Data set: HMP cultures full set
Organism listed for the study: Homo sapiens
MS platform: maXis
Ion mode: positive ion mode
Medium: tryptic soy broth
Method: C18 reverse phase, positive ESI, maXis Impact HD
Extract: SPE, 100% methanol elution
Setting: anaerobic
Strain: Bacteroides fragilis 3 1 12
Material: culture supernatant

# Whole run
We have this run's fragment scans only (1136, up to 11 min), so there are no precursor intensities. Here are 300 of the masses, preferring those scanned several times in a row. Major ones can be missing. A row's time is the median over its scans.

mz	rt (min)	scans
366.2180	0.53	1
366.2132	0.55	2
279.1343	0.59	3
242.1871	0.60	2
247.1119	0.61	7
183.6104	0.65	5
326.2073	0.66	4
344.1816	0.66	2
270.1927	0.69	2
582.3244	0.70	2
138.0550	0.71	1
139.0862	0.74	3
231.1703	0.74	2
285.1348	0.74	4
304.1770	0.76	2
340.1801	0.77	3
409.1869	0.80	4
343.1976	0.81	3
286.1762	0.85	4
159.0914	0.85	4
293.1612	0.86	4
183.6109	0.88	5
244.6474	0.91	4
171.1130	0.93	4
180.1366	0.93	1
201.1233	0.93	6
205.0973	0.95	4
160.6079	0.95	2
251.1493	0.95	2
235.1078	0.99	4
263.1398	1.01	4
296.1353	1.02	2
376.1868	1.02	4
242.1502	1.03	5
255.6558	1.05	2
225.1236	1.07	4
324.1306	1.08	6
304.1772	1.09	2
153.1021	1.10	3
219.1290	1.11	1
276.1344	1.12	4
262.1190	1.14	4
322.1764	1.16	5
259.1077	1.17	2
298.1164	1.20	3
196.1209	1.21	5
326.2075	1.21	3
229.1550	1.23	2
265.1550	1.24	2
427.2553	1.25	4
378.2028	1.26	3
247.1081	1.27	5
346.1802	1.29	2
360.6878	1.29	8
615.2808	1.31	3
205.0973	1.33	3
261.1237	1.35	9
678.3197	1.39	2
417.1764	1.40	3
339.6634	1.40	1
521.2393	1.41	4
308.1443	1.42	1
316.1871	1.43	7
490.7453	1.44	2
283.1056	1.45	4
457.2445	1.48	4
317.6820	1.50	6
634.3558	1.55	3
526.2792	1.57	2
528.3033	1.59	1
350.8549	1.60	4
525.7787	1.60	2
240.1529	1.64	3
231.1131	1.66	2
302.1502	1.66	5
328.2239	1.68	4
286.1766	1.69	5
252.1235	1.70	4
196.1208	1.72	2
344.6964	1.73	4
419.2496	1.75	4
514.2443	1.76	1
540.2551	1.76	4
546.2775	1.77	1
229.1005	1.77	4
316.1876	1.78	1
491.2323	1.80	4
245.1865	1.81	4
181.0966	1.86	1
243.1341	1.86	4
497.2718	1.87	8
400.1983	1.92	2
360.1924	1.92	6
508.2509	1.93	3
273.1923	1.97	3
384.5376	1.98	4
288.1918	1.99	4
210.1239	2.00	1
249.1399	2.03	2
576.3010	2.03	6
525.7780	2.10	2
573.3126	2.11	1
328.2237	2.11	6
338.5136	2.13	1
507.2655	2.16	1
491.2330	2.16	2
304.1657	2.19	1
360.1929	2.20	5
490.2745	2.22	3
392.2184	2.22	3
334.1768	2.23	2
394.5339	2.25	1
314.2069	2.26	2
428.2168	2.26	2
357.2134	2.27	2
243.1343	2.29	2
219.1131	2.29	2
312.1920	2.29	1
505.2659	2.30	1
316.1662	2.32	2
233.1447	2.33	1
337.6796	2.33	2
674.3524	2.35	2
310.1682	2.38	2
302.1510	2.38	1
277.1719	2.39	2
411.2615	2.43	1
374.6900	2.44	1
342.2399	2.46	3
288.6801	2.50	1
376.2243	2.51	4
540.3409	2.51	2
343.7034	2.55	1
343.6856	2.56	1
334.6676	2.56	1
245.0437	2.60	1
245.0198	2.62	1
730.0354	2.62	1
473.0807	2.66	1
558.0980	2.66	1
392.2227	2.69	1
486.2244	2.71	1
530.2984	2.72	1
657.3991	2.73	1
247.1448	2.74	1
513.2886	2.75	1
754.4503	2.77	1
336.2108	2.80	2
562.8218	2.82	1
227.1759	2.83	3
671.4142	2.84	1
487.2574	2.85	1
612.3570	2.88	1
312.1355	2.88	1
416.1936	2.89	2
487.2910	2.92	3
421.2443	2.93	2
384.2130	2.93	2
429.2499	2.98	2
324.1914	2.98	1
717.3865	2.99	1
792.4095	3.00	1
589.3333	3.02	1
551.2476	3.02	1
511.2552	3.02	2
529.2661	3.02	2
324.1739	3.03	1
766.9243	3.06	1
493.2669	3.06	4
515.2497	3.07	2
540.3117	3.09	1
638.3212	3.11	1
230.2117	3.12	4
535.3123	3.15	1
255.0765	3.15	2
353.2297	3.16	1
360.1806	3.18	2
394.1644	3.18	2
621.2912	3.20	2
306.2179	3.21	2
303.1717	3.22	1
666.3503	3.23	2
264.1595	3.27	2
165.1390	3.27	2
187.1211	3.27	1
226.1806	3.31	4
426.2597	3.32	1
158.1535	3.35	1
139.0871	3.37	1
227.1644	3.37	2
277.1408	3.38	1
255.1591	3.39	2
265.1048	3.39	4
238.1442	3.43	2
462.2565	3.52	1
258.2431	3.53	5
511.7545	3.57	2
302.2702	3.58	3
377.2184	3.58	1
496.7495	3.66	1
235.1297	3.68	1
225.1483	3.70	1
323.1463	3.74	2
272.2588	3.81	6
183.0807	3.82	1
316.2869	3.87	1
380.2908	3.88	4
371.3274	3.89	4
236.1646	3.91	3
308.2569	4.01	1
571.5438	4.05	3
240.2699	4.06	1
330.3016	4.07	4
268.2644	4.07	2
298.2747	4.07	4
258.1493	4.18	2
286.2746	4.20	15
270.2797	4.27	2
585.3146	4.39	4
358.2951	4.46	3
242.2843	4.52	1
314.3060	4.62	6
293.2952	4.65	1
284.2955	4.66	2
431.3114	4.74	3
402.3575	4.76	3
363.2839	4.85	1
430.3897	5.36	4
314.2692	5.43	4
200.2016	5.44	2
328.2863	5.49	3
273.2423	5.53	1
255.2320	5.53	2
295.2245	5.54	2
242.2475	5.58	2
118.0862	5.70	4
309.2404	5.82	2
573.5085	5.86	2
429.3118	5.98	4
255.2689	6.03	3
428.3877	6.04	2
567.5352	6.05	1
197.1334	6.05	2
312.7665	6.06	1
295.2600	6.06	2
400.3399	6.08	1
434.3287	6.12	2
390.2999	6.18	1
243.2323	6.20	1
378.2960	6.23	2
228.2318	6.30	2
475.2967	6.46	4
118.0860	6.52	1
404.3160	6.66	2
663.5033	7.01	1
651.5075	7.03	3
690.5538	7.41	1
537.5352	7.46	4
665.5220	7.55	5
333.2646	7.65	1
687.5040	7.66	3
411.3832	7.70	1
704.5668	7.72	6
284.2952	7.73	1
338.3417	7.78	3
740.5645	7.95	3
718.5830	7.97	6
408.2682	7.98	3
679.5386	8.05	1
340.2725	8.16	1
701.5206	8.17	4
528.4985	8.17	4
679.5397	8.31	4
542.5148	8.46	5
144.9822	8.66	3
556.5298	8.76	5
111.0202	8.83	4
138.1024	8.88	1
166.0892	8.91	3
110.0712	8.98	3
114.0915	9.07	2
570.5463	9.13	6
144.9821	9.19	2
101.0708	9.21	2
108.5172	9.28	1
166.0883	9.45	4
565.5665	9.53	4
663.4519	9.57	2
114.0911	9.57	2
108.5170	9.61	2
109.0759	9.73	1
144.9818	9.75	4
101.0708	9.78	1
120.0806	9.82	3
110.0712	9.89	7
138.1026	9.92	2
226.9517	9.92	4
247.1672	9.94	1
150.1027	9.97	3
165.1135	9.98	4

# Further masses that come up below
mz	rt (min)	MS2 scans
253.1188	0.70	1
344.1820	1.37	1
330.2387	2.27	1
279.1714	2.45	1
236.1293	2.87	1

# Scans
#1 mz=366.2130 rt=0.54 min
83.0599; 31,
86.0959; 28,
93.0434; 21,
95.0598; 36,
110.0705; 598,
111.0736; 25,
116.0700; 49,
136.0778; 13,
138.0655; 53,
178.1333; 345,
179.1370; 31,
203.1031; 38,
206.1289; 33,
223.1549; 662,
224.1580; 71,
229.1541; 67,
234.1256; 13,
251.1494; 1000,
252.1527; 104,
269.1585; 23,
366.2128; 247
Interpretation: Tentatively CC(C)CC(N)C(=O)NC(Cc1cnc[nH]1)C(=O)N1CCCC1C(=O)O or a related isomer (C17H27N5O4, [M+H]+). Estimated probability 0.52.
Peak assignments: 110.0705 C5H8N3+; 116.0700 C5H10NO2+; 138.0655 C6H8N3O+; 178.1333 C10H16N3+; 223.1549 C11H19N4O+; 229.1541 C11H21N2O3+; 251.1494 C12H19N4O2+; 366.2128 C17H28N5O4+ (precursor)
Ranked candidates for C17H27N5O4 [M+H]+: CC(C)CC(N)C(=O)NC(Cc1cnc[nH]1)C(=O)N1CCCC1C(=O)O 0.39; CCC(C)C(N)C(=O)NC(Cc1cnc[nH]1)C(=O)N1CCCC1C(=O)O 0.17; other 0.44

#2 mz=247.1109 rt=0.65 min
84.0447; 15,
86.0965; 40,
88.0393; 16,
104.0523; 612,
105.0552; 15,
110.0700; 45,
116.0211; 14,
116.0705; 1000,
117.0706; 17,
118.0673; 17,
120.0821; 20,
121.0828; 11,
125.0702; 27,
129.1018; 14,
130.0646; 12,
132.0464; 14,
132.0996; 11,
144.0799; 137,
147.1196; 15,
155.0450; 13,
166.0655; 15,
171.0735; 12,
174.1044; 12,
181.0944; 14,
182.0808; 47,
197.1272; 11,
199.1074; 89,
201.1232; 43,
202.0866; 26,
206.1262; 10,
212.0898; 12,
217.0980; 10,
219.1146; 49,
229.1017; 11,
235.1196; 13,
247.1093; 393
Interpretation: Likely Methionylproline, CSCCC(N)C(=O)N1CCCC1C(=O)O or a close isomer (C10H18N2O3S, [M+H]+). Estimated probability 0.76.
Peak assignments: 104.0523 C4H10NS+; 116.0705 C5H10NO2+; 144.0799 C10H10N+; 182.0808 C9H12NO3+; 199.1074 C9H15N2O3+ (loss of CH4S); 201.1232 C9H17N2O3+ (loss of CH2S); 219.1146 C9H19N2O2S+ (loss of CO); 247.1093 C10H19N2O3S+ (precursor)

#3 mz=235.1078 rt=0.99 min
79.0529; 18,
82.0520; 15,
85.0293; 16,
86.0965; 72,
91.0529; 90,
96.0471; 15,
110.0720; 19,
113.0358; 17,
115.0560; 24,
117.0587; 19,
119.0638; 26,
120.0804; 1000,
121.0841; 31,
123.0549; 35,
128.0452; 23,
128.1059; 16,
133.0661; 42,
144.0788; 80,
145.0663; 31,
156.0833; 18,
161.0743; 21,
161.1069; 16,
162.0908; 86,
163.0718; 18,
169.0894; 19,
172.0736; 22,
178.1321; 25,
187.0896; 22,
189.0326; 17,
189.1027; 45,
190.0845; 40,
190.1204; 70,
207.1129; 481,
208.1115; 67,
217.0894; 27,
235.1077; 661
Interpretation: Likely CYCLO(-PHE-SER), O=C1NC(Cc2ccccc2)C(=O)NC1CO or a close isomer (C12H14N2O3, [M+H]+). Estimated probability 0.71.
Peak assignments: 91.0529 C7H7+; 120.0804 C8H10N+; 162.0908 C10H12NO+ (loss of C2H3NO2); 189.1027 C11H13N2O+ (loss of CH2O2); 190.0845 C11H12NO2+ (loss of CH3NO); 207.1129 C11H15N2O2+ (loss of CO); 235.1077 C12H15N2O3+ (precursor)

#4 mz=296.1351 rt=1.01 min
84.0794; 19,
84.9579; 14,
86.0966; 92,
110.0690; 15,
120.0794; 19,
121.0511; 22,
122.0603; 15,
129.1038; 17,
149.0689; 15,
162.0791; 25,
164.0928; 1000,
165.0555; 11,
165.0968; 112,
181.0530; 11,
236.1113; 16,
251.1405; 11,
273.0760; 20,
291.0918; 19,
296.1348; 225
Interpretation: Tentatively N6,N6-Dimethyladenosine, CN(C)c1ncnc2c1ncn2C1OC(CO)C(O)C1O or a related isomer (C12H17N5O4, [M+H]+). Estimated probability 0.64. Likely class: Purine nucleosides.
Peak assignments: 86.0966 C5H12N+; 164.0928 C7H10N5+; 296.1348 C12H18N5O4+ (precursor)

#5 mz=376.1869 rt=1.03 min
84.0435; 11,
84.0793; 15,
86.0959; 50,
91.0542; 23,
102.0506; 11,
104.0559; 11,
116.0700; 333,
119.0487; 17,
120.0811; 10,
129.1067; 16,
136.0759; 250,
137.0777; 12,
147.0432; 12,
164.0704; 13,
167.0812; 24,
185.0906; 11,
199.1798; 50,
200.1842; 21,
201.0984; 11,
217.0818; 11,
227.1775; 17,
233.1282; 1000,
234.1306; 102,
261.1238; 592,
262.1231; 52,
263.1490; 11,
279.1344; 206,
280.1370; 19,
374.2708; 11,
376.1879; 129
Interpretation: Likely Pro-Tyr-Pro, O=C(NC(Cc1ccc(O)cc1)C(=O)N1CCCC1C(=O)O)C1CCCN1 or a close isomer (C19H25N3O5, [M+H]+). Estimated probability 0.74.
Peak assignments: 86.0959 C5H12N+; 116.0700 C5H10NO2+; 136.0759 C8H10NO+; 233.1282 C13H17N2O2+; 261.1238 C14H17N2O3+; 262.1231 C18H16NO+; 279.1344 C14H19N2O4+ (loss of C5H7NO); 376.1879 C19H26N3O5+ (precursor)

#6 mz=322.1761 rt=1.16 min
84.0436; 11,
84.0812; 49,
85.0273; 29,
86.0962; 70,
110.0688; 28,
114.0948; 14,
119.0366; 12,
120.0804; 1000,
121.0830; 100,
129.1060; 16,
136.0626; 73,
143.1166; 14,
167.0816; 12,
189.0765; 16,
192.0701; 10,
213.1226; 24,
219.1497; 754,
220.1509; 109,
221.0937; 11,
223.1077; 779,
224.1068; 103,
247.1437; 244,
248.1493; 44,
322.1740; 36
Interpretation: Likely Val-Phe-Gly, CC(C)C(N)C(=O)NC(Cc1ccccc1)C(=O)NCC(=O)O or a close isomer (C16H23N3O4, [M+H]+). Estimated probability 0.79.
Peak assignments: 84.0812 C5H10N+; 86.0962 C5H12N+; 120.0804 C8H10N+; 219.1497 C13H19N2O+; 223.1077 C11H15N2O3+ (loss of C5H9NO); 224.1068 C15H14NO+; 247.1437 C14H19N2O2+ (loss of C2H5NO2); 322.1740 C16H24N3O4+ (precursor)

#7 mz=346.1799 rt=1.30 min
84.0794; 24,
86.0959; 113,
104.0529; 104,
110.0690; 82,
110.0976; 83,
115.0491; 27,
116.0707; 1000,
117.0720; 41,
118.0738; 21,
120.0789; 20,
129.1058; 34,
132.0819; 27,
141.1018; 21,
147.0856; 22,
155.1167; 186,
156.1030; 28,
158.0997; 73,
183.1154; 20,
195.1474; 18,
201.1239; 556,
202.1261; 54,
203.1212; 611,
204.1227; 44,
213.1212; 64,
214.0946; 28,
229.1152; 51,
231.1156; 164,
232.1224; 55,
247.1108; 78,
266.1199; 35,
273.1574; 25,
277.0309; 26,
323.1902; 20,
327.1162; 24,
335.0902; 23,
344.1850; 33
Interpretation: Tentatively Val-Met-Pro, CSCCC(NC(=O)C(N)C(C)C)C(=O)N1CCCC1C(=O)O or a related isomer (C15H27N3O4S, [M+H]+). Estimated probability 0.61. Likely class: Carboxylic acids and derivatives.
Peak assignments: 86.0959 C5H12N+; 104.0529 C4H10NS+; 116.0707 C5H10NO2+; 155.1167 C8H15N2O+; 158.0997 C8H16NS+; 201.1239 C9H17N2O3+; 203.1212 C9H19N2OS+; 213.1212 C10H17N2O3+; 231.1156 C10H19N2O2S+; 247.1108 C10H19N2O3S+ (loss of C5H9NO)

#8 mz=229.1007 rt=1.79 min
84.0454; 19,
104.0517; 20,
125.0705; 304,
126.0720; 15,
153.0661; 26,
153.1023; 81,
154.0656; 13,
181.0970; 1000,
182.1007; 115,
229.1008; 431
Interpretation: Tentatively cyclo(methionylpropyl), CSCCC1NC(=O)C2CCCN2C1=O or a related isomer (C10H16N2O2S, [M+H]+). Estimated probability 0.60.
Peak assignments: 125.0705 C6H9N2O+; 153.1023 C8H13N2O+ (loss of C2H4OS); 181.0970 C9H13N2O2+ (loss of CH4S); 229.1008 C10H17N2O2S+ (precursor)

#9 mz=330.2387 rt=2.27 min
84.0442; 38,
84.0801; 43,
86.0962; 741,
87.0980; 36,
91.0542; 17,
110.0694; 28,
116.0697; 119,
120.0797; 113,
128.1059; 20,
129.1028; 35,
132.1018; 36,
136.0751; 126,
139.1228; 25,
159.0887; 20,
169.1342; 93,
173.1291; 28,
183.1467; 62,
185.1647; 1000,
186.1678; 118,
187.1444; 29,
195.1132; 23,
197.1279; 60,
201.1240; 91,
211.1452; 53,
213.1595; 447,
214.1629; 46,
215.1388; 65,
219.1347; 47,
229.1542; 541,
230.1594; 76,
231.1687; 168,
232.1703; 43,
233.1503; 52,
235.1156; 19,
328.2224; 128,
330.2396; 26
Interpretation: Tentatively Ile-Val-Val, CCC(C)C(N)C(=O)NC(C(=O)NC(C(=O)O)C(C)C)C(C)C or a related isomer (C16H31N3O4, [M+H]+). Estimated probability 0.51.
Peak assignments: 84.0801 C5H10N+; 86.0962 C5H12N+; 116.0697 C5H10NO2+; 120.0797 C8H10N+; 136.0751 C8H10NO+; 169.1342 C9H17N2O+; 185.1647 C10H21N2O+; 197.1279 C10H17N2O2+; 201.1240 C9H17N2O3+; 213.1595 C11H21N2O2+; 215.1388 C10H19N2O3+; 219.1347 C9H19N2O4+; 229.1542 C11H21N2O3+; 231.1687 C11H23N2O3+ (loss of C5H9NO); 233.1503 C10H21N2O4+ (loss of C6H11N); 330.2396 C16H32N3O4+ (precursor)
Ranked candidates for C16H31N3O4 [M+H]+: Ile-Val-Val, CCC(C)C(N)C(=O)NC(C(=O)NC(C(=O)O)C(C)C)C(C)C 0.08; Leu-Val-Val, CC(C)CC(N)C(=O)NC(C(=O)NC(C(=O)O)C(C)C)C(C)C 0.06; other 0.86

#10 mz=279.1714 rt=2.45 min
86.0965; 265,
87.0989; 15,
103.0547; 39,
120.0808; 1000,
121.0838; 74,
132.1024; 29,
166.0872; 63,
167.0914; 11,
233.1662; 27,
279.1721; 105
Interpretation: Tentatively H-Phe-Leu-OH, CC(C)CC(NC(=O)C(N)Cc1ccccc1)C(=O)O or a related isomer (C15H22N2O3, [M+H]+). Estimated probability 0.55.
Peak assignments: 86.0965 C5H12N+; 120.0808 C8H10N+; 279.1721 C15H23N2O3+ (precursor)

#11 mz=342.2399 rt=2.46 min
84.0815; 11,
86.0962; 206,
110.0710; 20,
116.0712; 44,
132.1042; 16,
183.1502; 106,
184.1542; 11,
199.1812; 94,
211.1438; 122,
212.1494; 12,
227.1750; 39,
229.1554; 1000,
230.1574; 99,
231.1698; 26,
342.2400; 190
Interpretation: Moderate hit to diprotin A, CCC(C)C(N)C(=O)N1CCCC1C(=O)NC(C(=O)O)C(C)CC; C17H31N3O4 as [M+H]+. The formula is firmer than the structure.
Peak assignments: 86.0962 C5H12N+; 211.1438 C11H19N2O2+; 229.1554 C11H21N2O3+; 342.2400 C17H32N3O4+ (precursor)

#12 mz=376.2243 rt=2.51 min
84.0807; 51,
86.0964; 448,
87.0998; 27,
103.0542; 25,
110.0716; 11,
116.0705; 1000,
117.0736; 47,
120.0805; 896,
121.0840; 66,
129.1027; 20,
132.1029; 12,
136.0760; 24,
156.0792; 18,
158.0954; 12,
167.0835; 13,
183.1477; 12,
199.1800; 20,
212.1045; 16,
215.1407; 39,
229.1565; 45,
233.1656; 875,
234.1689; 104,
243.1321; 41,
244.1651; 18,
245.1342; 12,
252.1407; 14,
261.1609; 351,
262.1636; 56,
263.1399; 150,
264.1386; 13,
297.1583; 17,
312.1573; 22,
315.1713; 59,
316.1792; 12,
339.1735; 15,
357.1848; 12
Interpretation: Tentatively Leu-Phe-Pro, CC(C)CC(N)C(=O)NC(Cc1ccccc1)C(=O)N1CCCC1C(=O)O or a related isomer (C20H29N3O4, [M+H]+). Estimated probability 0.52.
Peak assignments: 84.0807 C5H10N+; 86.0964 C5H12N+; 116.0705 C5H10NO2+; 120.0805 C8H10N+; 233.1656 C14H21N2O+; 243.1321 C11H19N2O4+; 261.1609 C15H21N2O2+; 263.1399 C14H19N2O3+; 315.1713 C18H23N2O3+ (loss of C2H7NO)
Ranked candidates for C20H29N3O4 [M+H]+: Leu-Phe-Pro, CC(C)CC(N)C(=O)NC(Cc1ccccc1)C(=O)N1CCCC1C(=O)O 0.25; Ile-Phe-Pro, CCC(C)C(N)C(=O)NC(Cc1ccccc1)C(=O)N1CCCC1C(=O)O 0.09; Phe-Leu-Pro, CC(C)CC(NC(=O)C(N)Cc1ccccc1)C(=O)N1CCCC1C(=O)O 0.04; Phe-Ile-Pro, CCC(C)C(NC(=O)C(N)Cc1ccccc1)C(=O)N1CCCC1C(=O)O 0.04; other 0.58

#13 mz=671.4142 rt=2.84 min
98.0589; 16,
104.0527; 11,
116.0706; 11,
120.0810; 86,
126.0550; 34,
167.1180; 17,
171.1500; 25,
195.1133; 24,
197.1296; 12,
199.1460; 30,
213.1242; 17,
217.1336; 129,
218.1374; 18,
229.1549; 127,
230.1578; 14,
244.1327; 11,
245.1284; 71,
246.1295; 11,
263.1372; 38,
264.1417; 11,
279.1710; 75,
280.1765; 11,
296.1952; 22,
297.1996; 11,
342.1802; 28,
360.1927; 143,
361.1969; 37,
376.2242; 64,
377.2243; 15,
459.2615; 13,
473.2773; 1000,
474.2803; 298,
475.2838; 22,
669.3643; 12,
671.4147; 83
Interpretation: Tentatively CC(C)CC(NC(=O)C(Cc1ccccc1)NC(=O)C1CCCN1C(=O)C1CCCN1C(=O)C(NC(=O)C(N)C(C)C)C(C)C)C(=O)O or a related isomer (C35H54N6O7, [M+H]+). Estimated probability 0.58. Likely class: Polypeptides.
Peak assignments: 120.0810 C8H10N+; 217.1336 C13H17N2O+; 229.1549 C11H21N2O3+; 245.1284 C14H17N2O2+; 279.1710 C15H23N2O3+; 473.2773 C25H37N4O5+; 671.4147 C35H55N6O7+ (precursor)

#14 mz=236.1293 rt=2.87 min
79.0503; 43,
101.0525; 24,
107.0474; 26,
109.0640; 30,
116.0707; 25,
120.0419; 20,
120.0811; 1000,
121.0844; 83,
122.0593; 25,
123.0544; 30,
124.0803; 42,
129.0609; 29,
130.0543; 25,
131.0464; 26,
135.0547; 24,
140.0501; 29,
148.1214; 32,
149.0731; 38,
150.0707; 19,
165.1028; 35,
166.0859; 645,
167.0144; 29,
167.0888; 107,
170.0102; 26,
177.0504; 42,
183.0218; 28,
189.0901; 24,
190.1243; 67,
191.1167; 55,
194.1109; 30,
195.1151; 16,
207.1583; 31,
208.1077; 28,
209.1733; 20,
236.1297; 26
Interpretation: Likely Phe-C4:0, CCCC(=O)NC(Cc1ccccc1)C(=O)O or a close isomer (C13H17NO3, [M+H]+). Estimated probability 0.76. Likely class: Carboxylic acids and derivatives. A better scan would help confirm this.
Peak assignments: 120.0811 C8H10N+; 166.0859 C9H12NO2+ (loss of C4H6O); 236.1297 C13H18NO3+ (precursor)
Ranked candidates for C13H17NO3 [M+H]+: Phe-C4:0, CCCC(=O)NC(Cc1ccccc1)C(=O)O 0.48; 2-(2-methylpropanoylamino)-3-phenylpropanoic acid, CC(C)C(=O)NC(Cc1ccccc1)C(=O)O 0.16; other 0.36

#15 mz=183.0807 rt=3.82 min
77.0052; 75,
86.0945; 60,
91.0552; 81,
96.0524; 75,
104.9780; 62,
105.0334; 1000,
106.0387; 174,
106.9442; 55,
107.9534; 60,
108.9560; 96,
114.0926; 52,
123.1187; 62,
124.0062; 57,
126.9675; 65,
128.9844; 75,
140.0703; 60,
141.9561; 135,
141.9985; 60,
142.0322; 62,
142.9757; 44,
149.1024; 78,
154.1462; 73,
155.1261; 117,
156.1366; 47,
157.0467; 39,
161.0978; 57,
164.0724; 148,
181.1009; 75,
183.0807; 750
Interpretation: [M+H]+ of C13H10O; best candidate, uncertain: Benzophenone, O=C(c1ccccc1)c1ccccc1. Estimated probability 0.58. Likely class: Benzene and substituted derivatives.
Peak assignments: 105.0334 C7H5O+ (loss of C6H6); 183.0807 C13H11O+ (precursor)
Ranked candidates for C13H10O [M+H]+: Benzophenone, O=C(c1ccccc1)c1ccccc1 0.58; Atractylodin, CC=CC#CC#CC=Cc1ccco1 0.05; other 0.37

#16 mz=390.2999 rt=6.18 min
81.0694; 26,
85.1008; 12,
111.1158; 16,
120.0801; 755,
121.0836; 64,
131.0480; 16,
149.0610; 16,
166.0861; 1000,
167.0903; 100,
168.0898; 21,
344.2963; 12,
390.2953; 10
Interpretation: Likely Phe-C15:0, CCCCCCCCCCCCCCC(=O)NC(Cc1ccccc1)C(=O)O or a close isomer (C24H39NO3, [M+H]+). Estimated probability 0.86. Likely class: Carboxylic acids and derivatives.
Peak assignments: 120.0801 C8H10N+; 166.0861 C9H12NO2+; 390.2953 C24H40NO3+ (precursor)

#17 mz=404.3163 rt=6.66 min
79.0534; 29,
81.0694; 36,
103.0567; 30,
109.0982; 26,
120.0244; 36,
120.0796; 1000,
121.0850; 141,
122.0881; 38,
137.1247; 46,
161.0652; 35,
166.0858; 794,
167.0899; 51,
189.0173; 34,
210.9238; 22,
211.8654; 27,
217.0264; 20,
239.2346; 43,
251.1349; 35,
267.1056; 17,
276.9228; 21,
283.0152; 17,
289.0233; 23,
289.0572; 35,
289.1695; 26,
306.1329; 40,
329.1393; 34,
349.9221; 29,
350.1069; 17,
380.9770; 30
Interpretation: Likely Phe-C16:0, CCCCCCCCCCCCCCCC(=O)NC(Cc1ccccc1)C(=O)O or a close isomer (C25H41NO3, [M+H]+). Estimated probability 0.86. Likely class: Carboxylic acids and derivatives.
Peak assignments: 120.0796 C8H10N+; 166.0858 C9H12NO2+; 239.2346 C16H31O+

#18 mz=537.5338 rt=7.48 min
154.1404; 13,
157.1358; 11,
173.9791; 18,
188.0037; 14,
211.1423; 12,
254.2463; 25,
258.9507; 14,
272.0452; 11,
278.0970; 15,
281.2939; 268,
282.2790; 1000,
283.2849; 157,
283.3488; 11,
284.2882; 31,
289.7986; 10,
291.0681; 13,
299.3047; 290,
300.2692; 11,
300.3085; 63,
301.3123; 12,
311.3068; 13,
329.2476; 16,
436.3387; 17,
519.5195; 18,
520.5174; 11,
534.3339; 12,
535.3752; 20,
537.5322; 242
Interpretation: Tentatively N-[2-(hexadecanoylamino)ethyl]hexadecanamide, CCCCCCCCCCCCCCCC(=O)NCCNC(=O)CCCCCCCCCCCCCCC or a related isomer (C34H68N2O2, [M+H]+). Estimated probability 0.67. Likely class: Fatty Acyls.
Peak assignments: 281.2939 C18H37N2+; 282.2790 C18H36NO+; 299.3047 C18H39N2O+; 537.5322 C34H69N2O2+ (precursor)

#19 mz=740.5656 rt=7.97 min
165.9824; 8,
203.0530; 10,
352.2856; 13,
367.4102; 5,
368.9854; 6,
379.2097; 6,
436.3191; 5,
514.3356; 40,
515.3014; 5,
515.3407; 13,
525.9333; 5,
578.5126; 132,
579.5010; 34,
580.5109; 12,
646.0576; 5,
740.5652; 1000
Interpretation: Probably HexCer 34:0;O3, C40H79NO9, as [M+Na]+. Estimated probability 0.79.
Peak assignments: 352.2856 C21H38NO3+; 514.3356 C25H49NNaO8+; 579.5010 C36H67O5+; 580.5109 C39H66NO2+; 740.5652 C40H79NNaO9+ (precursor)

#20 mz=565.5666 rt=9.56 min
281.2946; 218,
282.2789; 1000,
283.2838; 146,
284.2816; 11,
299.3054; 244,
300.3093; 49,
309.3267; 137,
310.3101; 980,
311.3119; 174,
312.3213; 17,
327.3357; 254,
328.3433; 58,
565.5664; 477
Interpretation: Likely N-[2-(hexadecanoylamino)ethyl]octadecanamide, CCCCCCCCCCCCCCCCCC(=O)NCCNC(=O)CCCCCCCCCCCCCCC or a close isomer (C36H72N2O2, [M+H]+). Estimated probability 0.73. Likely class: Fatty Acyls.
Peak assignments: 281.2946 C18H37N2+; 282.2789 C18H36NO+; 299.3054 C18H39N2O+; 309.3267 C20H41N2+; 310.3101 C20H40NO+; 327.3357 C20H43N2O+; 565.5664 C36H73N2O2+ (precursor)

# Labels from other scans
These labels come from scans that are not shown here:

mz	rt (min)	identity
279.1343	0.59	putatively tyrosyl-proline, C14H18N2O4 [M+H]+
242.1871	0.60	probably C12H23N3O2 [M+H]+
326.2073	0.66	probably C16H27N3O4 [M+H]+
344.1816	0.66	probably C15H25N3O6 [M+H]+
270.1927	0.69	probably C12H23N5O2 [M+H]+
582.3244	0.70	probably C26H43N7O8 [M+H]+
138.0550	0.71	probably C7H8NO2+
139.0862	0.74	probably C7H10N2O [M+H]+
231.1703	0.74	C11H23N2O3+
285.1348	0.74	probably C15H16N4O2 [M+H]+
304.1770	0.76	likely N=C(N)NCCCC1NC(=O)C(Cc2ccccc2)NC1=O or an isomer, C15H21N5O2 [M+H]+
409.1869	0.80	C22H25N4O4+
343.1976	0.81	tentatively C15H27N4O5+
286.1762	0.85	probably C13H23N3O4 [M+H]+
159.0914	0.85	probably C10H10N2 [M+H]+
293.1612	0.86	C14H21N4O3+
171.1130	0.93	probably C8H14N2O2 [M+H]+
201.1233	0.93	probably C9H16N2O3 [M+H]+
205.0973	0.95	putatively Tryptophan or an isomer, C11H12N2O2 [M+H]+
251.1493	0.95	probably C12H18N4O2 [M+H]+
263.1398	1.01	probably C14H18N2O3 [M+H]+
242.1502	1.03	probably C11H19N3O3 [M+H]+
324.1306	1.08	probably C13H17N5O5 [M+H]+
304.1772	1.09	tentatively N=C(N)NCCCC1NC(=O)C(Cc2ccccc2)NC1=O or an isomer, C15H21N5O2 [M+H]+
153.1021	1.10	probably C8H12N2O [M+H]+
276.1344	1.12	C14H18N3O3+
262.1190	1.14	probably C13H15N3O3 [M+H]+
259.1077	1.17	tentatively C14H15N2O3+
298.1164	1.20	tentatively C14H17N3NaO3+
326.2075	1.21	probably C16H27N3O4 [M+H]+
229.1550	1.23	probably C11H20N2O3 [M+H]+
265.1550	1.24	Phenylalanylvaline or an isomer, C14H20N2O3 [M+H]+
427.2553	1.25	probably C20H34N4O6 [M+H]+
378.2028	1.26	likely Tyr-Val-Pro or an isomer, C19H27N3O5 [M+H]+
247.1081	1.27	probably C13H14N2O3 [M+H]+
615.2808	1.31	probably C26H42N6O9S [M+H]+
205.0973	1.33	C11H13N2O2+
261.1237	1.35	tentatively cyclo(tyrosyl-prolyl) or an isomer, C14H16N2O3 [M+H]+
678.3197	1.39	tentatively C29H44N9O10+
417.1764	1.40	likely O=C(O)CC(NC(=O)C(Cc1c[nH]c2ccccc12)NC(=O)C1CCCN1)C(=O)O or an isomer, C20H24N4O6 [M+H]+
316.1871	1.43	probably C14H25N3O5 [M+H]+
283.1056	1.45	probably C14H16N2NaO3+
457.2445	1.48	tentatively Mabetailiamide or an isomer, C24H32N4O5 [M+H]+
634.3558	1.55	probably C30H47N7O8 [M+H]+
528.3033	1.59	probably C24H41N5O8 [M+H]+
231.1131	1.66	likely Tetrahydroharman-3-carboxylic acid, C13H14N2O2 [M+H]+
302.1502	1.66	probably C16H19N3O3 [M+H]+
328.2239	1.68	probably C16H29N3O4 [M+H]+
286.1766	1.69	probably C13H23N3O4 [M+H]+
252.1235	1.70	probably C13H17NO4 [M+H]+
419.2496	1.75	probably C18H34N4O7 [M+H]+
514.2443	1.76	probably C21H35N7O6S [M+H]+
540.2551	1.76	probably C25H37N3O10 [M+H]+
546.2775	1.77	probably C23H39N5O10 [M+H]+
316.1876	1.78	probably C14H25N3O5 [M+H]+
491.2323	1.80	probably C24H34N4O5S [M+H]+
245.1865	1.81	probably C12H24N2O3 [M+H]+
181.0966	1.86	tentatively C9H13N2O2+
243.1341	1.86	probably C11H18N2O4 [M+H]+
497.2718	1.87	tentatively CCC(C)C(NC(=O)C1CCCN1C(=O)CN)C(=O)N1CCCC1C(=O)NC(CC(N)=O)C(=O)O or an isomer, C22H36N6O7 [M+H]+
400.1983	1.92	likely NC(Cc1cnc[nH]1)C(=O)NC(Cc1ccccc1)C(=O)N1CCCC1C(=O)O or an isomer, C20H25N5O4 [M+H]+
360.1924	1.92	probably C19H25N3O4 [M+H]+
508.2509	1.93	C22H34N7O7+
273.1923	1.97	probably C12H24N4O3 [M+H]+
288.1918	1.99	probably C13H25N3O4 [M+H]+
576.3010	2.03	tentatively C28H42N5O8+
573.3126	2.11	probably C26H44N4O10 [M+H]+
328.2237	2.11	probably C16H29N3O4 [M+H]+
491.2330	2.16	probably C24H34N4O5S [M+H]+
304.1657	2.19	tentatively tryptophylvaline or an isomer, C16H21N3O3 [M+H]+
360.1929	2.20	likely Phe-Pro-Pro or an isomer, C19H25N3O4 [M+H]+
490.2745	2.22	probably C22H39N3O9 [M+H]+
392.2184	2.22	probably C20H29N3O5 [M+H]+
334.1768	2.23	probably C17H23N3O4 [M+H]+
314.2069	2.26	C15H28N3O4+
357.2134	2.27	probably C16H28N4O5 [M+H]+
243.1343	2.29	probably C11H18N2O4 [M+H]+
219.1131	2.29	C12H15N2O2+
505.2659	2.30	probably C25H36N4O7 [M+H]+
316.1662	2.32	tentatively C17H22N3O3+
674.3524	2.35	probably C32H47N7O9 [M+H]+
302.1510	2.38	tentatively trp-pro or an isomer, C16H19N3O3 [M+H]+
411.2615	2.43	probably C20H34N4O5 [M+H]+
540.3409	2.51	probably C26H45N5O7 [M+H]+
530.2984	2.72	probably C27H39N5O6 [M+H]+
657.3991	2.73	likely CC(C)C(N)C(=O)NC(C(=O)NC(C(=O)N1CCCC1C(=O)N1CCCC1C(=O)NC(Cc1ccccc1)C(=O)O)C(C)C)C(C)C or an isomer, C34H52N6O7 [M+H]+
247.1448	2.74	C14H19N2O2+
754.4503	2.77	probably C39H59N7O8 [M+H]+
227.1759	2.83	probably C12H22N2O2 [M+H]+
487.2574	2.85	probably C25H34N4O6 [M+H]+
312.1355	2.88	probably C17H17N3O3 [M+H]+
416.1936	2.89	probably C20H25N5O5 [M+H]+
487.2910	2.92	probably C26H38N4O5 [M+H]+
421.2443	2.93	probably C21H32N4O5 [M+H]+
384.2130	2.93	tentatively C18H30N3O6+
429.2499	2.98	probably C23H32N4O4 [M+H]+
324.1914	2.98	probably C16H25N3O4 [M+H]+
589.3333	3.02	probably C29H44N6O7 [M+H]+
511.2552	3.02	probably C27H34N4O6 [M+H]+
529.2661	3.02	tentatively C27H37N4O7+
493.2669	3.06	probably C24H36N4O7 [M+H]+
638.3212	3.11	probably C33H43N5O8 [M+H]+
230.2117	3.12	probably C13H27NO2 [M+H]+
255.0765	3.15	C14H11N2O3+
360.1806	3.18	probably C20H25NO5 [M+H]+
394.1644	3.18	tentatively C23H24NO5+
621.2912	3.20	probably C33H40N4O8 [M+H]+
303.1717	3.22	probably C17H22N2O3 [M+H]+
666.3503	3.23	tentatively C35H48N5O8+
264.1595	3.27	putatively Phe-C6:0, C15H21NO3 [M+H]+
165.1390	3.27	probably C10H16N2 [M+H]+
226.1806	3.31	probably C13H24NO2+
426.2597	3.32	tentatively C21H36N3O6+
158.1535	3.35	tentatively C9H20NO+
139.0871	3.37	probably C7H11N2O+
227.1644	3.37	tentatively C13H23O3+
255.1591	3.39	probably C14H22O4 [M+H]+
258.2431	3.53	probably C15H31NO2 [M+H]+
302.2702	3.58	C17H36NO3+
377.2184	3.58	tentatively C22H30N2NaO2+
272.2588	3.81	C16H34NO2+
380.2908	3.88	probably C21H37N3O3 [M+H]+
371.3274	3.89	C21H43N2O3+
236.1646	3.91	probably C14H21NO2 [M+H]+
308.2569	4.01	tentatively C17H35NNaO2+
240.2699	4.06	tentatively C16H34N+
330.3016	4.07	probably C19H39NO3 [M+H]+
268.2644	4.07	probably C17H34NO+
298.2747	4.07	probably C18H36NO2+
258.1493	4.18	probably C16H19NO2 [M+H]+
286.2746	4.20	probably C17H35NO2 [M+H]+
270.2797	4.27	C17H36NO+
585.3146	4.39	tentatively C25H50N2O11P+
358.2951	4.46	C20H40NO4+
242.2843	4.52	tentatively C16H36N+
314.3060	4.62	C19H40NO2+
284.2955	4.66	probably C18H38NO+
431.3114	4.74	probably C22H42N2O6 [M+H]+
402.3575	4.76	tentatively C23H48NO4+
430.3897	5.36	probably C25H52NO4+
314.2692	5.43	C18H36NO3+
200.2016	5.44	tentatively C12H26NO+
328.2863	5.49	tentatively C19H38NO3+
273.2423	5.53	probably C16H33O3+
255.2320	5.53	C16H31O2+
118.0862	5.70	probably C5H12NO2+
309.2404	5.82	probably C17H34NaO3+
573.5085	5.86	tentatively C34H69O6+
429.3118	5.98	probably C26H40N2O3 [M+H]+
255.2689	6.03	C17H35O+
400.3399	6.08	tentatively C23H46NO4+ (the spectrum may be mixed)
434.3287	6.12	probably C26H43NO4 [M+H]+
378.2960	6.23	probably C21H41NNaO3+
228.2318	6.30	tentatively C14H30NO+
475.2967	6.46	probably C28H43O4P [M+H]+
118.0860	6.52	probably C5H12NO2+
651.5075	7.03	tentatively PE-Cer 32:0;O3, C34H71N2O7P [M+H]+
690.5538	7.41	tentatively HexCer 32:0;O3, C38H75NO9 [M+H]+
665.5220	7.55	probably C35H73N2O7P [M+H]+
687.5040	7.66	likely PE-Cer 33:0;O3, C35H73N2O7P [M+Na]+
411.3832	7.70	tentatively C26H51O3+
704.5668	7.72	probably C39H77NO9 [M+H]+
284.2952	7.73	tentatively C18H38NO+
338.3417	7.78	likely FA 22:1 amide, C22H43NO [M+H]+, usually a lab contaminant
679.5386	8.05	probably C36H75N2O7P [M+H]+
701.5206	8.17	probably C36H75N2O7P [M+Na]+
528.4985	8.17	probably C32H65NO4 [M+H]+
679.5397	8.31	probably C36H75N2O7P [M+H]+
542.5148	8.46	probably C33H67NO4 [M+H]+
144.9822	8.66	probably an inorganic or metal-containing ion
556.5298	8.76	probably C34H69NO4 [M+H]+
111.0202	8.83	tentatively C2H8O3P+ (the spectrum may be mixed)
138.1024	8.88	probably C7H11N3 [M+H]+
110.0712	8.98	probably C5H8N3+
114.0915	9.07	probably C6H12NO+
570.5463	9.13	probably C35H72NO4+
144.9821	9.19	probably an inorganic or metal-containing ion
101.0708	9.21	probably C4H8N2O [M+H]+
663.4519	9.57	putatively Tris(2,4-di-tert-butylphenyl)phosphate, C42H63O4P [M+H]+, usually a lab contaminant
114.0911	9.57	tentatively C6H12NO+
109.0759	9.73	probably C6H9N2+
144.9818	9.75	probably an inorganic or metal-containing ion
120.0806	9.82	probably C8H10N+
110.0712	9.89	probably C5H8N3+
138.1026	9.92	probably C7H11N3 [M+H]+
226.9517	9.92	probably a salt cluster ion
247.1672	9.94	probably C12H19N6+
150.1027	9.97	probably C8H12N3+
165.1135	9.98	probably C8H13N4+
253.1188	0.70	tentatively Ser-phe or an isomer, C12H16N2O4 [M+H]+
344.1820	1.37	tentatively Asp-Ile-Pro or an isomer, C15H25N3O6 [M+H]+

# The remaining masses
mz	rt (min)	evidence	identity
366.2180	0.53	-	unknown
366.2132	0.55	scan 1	tentatively CC(C)CC(N)C(=O)NC(Cc1cnc[nH]1)C(=O)N1CCCC1C(=O)O or an isomer, C17H27N5O4 [M+H]+
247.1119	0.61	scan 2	likely Methionylproline or an isomer, C10H18N2O3S [M+H]+
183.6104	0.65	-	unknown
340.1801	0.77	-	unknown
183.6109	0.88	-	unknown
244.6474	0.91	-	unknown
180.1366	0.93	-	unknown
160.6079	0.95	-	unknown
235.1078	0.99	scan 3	likely CYCLO(-PHE-SER) or an isomer, C12H14N2O3 [M+H]+
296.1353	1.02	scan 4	tentatively N6,N6-Dimethyladenosine or an isomer, C12H17N5O4 [M+H]+
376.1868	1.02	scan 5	likely Pro-Tyr-Pro or an isomer, C19H25N3O5 [M+H]+
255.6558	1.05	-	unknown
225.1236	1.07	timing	probably [M+H-NH3]+ of the molecule that gives 242.1502 (C11H19N3O3)
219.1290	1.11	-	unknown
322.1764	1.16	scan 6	likely Val-Phe-Gly or an isomer, C16H23N3O4 [M+H]+
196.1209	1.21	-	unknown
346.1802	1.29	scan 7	tentatively Val-Met-Pro or an isomer, C15H27N3O4S [M+H]+
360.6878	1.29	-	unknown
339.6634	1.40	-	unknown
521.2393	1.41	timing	probably [2M+H]+ of the molecule that gives 261.1237 (tentatively cyclo(tyrosyl-prolyl) or an isomer)
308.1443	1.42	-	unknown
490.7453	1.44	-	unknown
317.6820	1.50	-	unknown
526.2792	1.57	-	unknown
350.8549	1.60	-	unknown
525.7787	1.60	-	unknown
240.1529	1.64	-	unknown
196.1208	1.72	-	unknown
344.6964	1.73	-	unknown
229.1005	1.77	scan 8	tentatively cyclo(methionylpropyl) or an isomer, C10H16N2O2S [M+H]+
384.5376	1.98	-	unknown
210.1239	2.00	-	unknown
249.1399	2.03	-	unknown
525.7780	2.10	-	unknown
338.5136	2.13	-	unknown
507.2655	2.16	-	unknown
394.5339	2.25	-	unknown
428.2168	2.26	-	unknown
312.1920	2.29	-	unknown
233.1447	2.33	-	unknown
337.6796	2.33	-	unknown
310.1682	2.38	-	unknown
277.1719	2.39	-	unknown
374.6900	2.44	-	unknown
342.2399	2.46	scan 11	tentatively diprotin A or an isomer, C17H31N3O4 [M+H]+
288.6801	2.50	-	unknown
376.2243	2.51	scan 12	tentatively Leu-Phe-Pro or an isomer, C20H29N3O4 [M+H]+
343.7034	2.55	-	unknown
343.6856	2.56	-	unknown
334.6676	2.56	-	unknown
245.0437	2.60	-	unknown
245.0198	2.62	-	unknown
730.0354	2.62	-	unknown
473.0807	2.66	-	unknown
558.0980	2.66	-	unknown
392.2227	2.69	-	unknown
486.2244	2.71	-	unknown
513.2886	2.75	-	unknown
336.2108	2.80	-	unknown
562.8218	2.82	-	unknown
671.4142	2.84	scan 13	tentatively CC(C)CC(NC(=O)C(Cc1ccccc1)NC(=O)C1CCCN1C(=O)C1CCCN1C(=O)C(NC(=O)C(N)C(C)C)C(C)C)C(=O)O or an isomer, C35H54N6O7 [M+H]+
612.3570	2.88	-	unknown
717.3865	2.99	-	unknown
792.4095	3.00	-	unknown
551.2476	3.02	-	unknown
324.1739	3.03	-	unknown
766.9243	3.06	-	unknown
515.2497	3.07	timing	probably [M+Na]+ of the molecule that gives 493.2669 (C24H36N4O7)
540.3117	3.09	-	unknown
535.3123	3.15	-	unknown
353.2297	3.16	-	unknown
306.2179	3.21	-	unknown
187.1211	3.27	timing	probably [M+Na]+ of the molecule that gives 165.1390 (C10H16N2)
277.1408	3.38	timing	probably [M+Na]+ of the molecule that gives 255.1591 (C14H22O4)
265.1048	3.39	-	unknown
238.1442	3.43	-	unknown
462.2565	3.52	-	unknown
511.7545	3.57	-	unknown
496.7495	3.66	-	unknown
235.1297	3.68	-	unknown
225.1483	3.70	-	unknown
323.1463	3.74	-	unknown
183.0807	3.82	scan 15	tentatively Benzophenone, C13H10O [M+H]+, usually a lab contaminant
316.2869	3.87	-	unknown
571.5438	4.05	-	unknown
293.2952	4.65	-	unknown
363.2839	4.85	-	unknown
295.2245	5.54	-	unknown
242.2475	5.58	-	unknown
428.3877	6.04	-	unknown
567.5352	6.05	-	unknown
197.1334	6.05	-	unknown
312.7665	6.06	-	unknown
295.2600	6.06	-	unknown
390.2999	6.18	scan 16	likely Phe-C15:0 or an isomer, C24H39NO3 [M+H]+
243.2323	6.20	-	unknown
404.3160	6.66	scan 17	likely Phe-C16:0 or an isomer, C25H41NO3 [M+H]+
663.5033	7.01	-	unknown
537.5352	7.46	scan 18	tentatively N-[2-(hexadecanoylamino)ethyl]hexadecanamide or an isomer, C34H68N2O2 [M+H]+, usually a lab contaminant
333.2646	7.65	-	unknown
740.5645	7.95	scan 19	likely HexCer 34:0;O3, C40H79NO9 [M+Na]+
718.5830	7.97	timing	probably [M+H]+ of the molecule that gives 740.5645 (likely HexCer 34:0;O3)
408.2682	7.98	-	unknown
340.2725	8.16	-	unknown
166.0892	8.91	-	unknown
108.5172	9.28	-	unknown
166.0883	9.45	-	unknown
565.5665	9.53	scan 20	likely N-[2-(hexadecanoylamino)ethyl]octadecanamide or an isomer, C36H72N2O2 [M+H]+, usually a lab contaminant
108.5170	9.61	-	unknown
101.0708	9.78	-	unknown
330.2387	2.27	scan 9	tentatively Ile-Val-Val or an isomer, C16H31N3O4 [M+H]+
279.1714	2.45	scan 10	tentatively H-Phe-Leu-OH or an isomer, C15H22N2O3 [M+H]+
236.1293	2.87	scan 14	likely Phe-C4:0 or an isomer, C13H17NO3 [M+H]+

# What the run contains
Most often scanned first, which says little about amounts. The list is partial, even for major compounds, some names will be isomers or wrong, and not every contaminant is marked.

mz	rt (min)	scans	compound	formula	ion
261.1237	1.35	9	tentatively cyclo(tyrosyl-prolyl) or an isomer	C14H16N2O3	[M+H]+
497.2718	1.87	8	tentatively CCC(C)C(NC(=O)C1CCCN1C(=O)CN)C(=O)N1CCCC1C(=O)NC(CC(N)=O)C(=O)O or an isomer	C22H36N6O7	[M+H]+
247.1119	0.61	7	likely Methionylproline or an isomer	C10H18N2O3S	[M+H]+
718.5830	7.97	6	likely HexCer 34:0;O3	C40H79NO9	probably [M+H]+
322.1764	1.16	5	likely Val-Phe-Gly or an isomer	C16H23N3O4	[M+H]+
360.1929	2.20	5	likely Phe-Pro-Pro or an isomer	C19H25N3O4	[M+H]+
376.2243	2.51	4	tentatively Leu-Phe-Pro or an isomer	C20H29N3O4	[M+H]+
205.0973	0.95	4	putatively Tryptophan or an isomer	C11H12N2O2	[M+H]+
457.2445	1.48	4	tentatively Mabetailiamide or an isomer	C24H32N4O5	[M+H]+
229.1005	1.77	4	tentatively cyclo(methionylpropyl) or an isomer	C10H16N2O2S	[M+H]+
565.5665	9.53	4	likely N-[2-(hexadecanoylamino)ethyl]octadecanamide or an isomer, usually a lab contaminant	C36H72N2O2	[M+H]+
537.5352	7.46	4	tentatively N-[2-(hexadecanoylamino)ethyl]hexadecanamide or an isomer, usually a lab contaminant	C34H68N2O2	[M+H]+
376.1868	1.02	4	likely Pro-Tyr-Pro or an isomer	C19H25N3O5	[M+H]+
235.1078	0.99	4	likely CYCLO(-PHE-SER) or an isomer	C12H14N2O3	[M+H]+
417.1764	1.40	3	likely O=C(O)CC(NC(=O)C(Cc1c[nH]c2ccccc12)NC(=O)C1CCCN1)C(=O)O or an isomer	C20H24N4O6	[M+H]+
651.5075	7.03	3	tentatively PE-Cer 32:0;O3	C34H71N2O7P	[M+H]+
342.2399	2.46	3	tentatively diprotin A or an isomer	C17H31N3O4	[M+H]+
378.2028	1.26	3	likely Tyr-Val-Pro or an isomer	C19H27N3O5	[M+H]+
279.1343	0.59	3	putatively tyrosyl-proline	C14H18N2O4	[M+H]+
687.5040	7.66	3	likely PE-Cer 33:0;O3	C35H73N2O7P	[M+Na]+
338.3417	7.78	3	likely FA 22:1 amide, usually a lab contaminant	C22H43NO	[M+H]+
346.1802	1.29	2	tentatively Val-Met-Pro or an isomer	C15H27N3O4S	[M+H]+
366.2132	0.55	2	tentatively CC(C)CC(N)C(=O)NC(Cc1cnc[nH]1)C(=O)N1CCCC1C(=O)O or an isomer	C17H27N5O4	[M+H]+
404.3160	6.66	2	likely Phe-C16:0 or an isomer	C25H41NO3	[M+H]+
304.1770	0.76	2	likely N=C(N)NCCCC1NC(=O)C(Cc2ccccc2)NC1=O or an isomer	C15H21N5O2	[M+H]+
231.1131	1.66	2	likely Tetrahydroharman-3-carboxylic acid	C13H14N2O2	[M+H]+
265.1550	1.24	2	Phenylalanylvaline or an isomer	C14H20N2O3	[M+H]+
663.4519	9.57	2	putatively Tris(2,4-di-tert-butylphenyl)phosphate, usually a lab contaminant	C42H63O4P	[M+H]+
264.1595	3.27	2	putatively Phe-C6:0	C15H21NO3	[M+H]+
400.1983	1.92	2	likely NC(Cc1cnc[nH]1)C(=O)NC(Cc1ccccc1)C(=O)N1CCCC1C(=O)O or an isomer	C20H25N5O4	[M+H]+
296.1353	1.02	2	tentatively N6,N6-Dimethyladenosine or an isomer	C12H17N5O4	[M+H]+
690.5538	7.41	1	tentatively HexCer 32:0;O3	C38H75NO9	[M+H]+
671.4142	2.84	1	tentatively CC(C)CC(NC(=O)C(Cc1ccccc1)NC(=O)C1CCCN1C(=O)C1CCCN1C(=O)C(NC(=O)C(N)C(C)C)C(C)C)C(=O)O or an isomer	C35H54N6O7	[M+H]+
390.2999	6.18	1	likely Phe-C15:0 or an isomer	C24H39NO3	[M+H]+
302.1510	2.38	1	tentatively trp-pro or an isomer	C16H19N3O3	[M+H]+
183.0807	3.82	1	tentatively Benzophenone, usually a lab contaminant	C13H10O	[M+H]+
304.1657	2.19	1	tentatively tryptophylvaline or an isomer	C16H21N3O3	[M+H]+
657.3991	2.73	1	likely CC(C)C(N)C(=O)NC(C(=O)NC(C(=O)N1CCCC1C(=O)N1CCCC1C(=O)NC(Cc1ccccc1)C(=O)O)C(C)C)C(C)C or an isomer	C34H52N6O7	[M+H]+
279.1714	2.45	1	tentatively H-Phe-Leu-OH or an isomer	C15H22N2O3	[M+H]+
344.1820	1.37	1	tentatively Asp-Ile-Pro or an isomer	C15H25N3O6	[M+H]+
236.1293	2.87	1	likely Phe-C4:0 or an isomer	C13H17NO3	[M+H]+
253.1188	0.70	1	tentatively Ser-phe or an isomer	C12H16N2O4	[M+H]+
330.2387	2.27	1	tentatively Ile-Val-Val or an isomer	C16H31N3O4	[M+H]+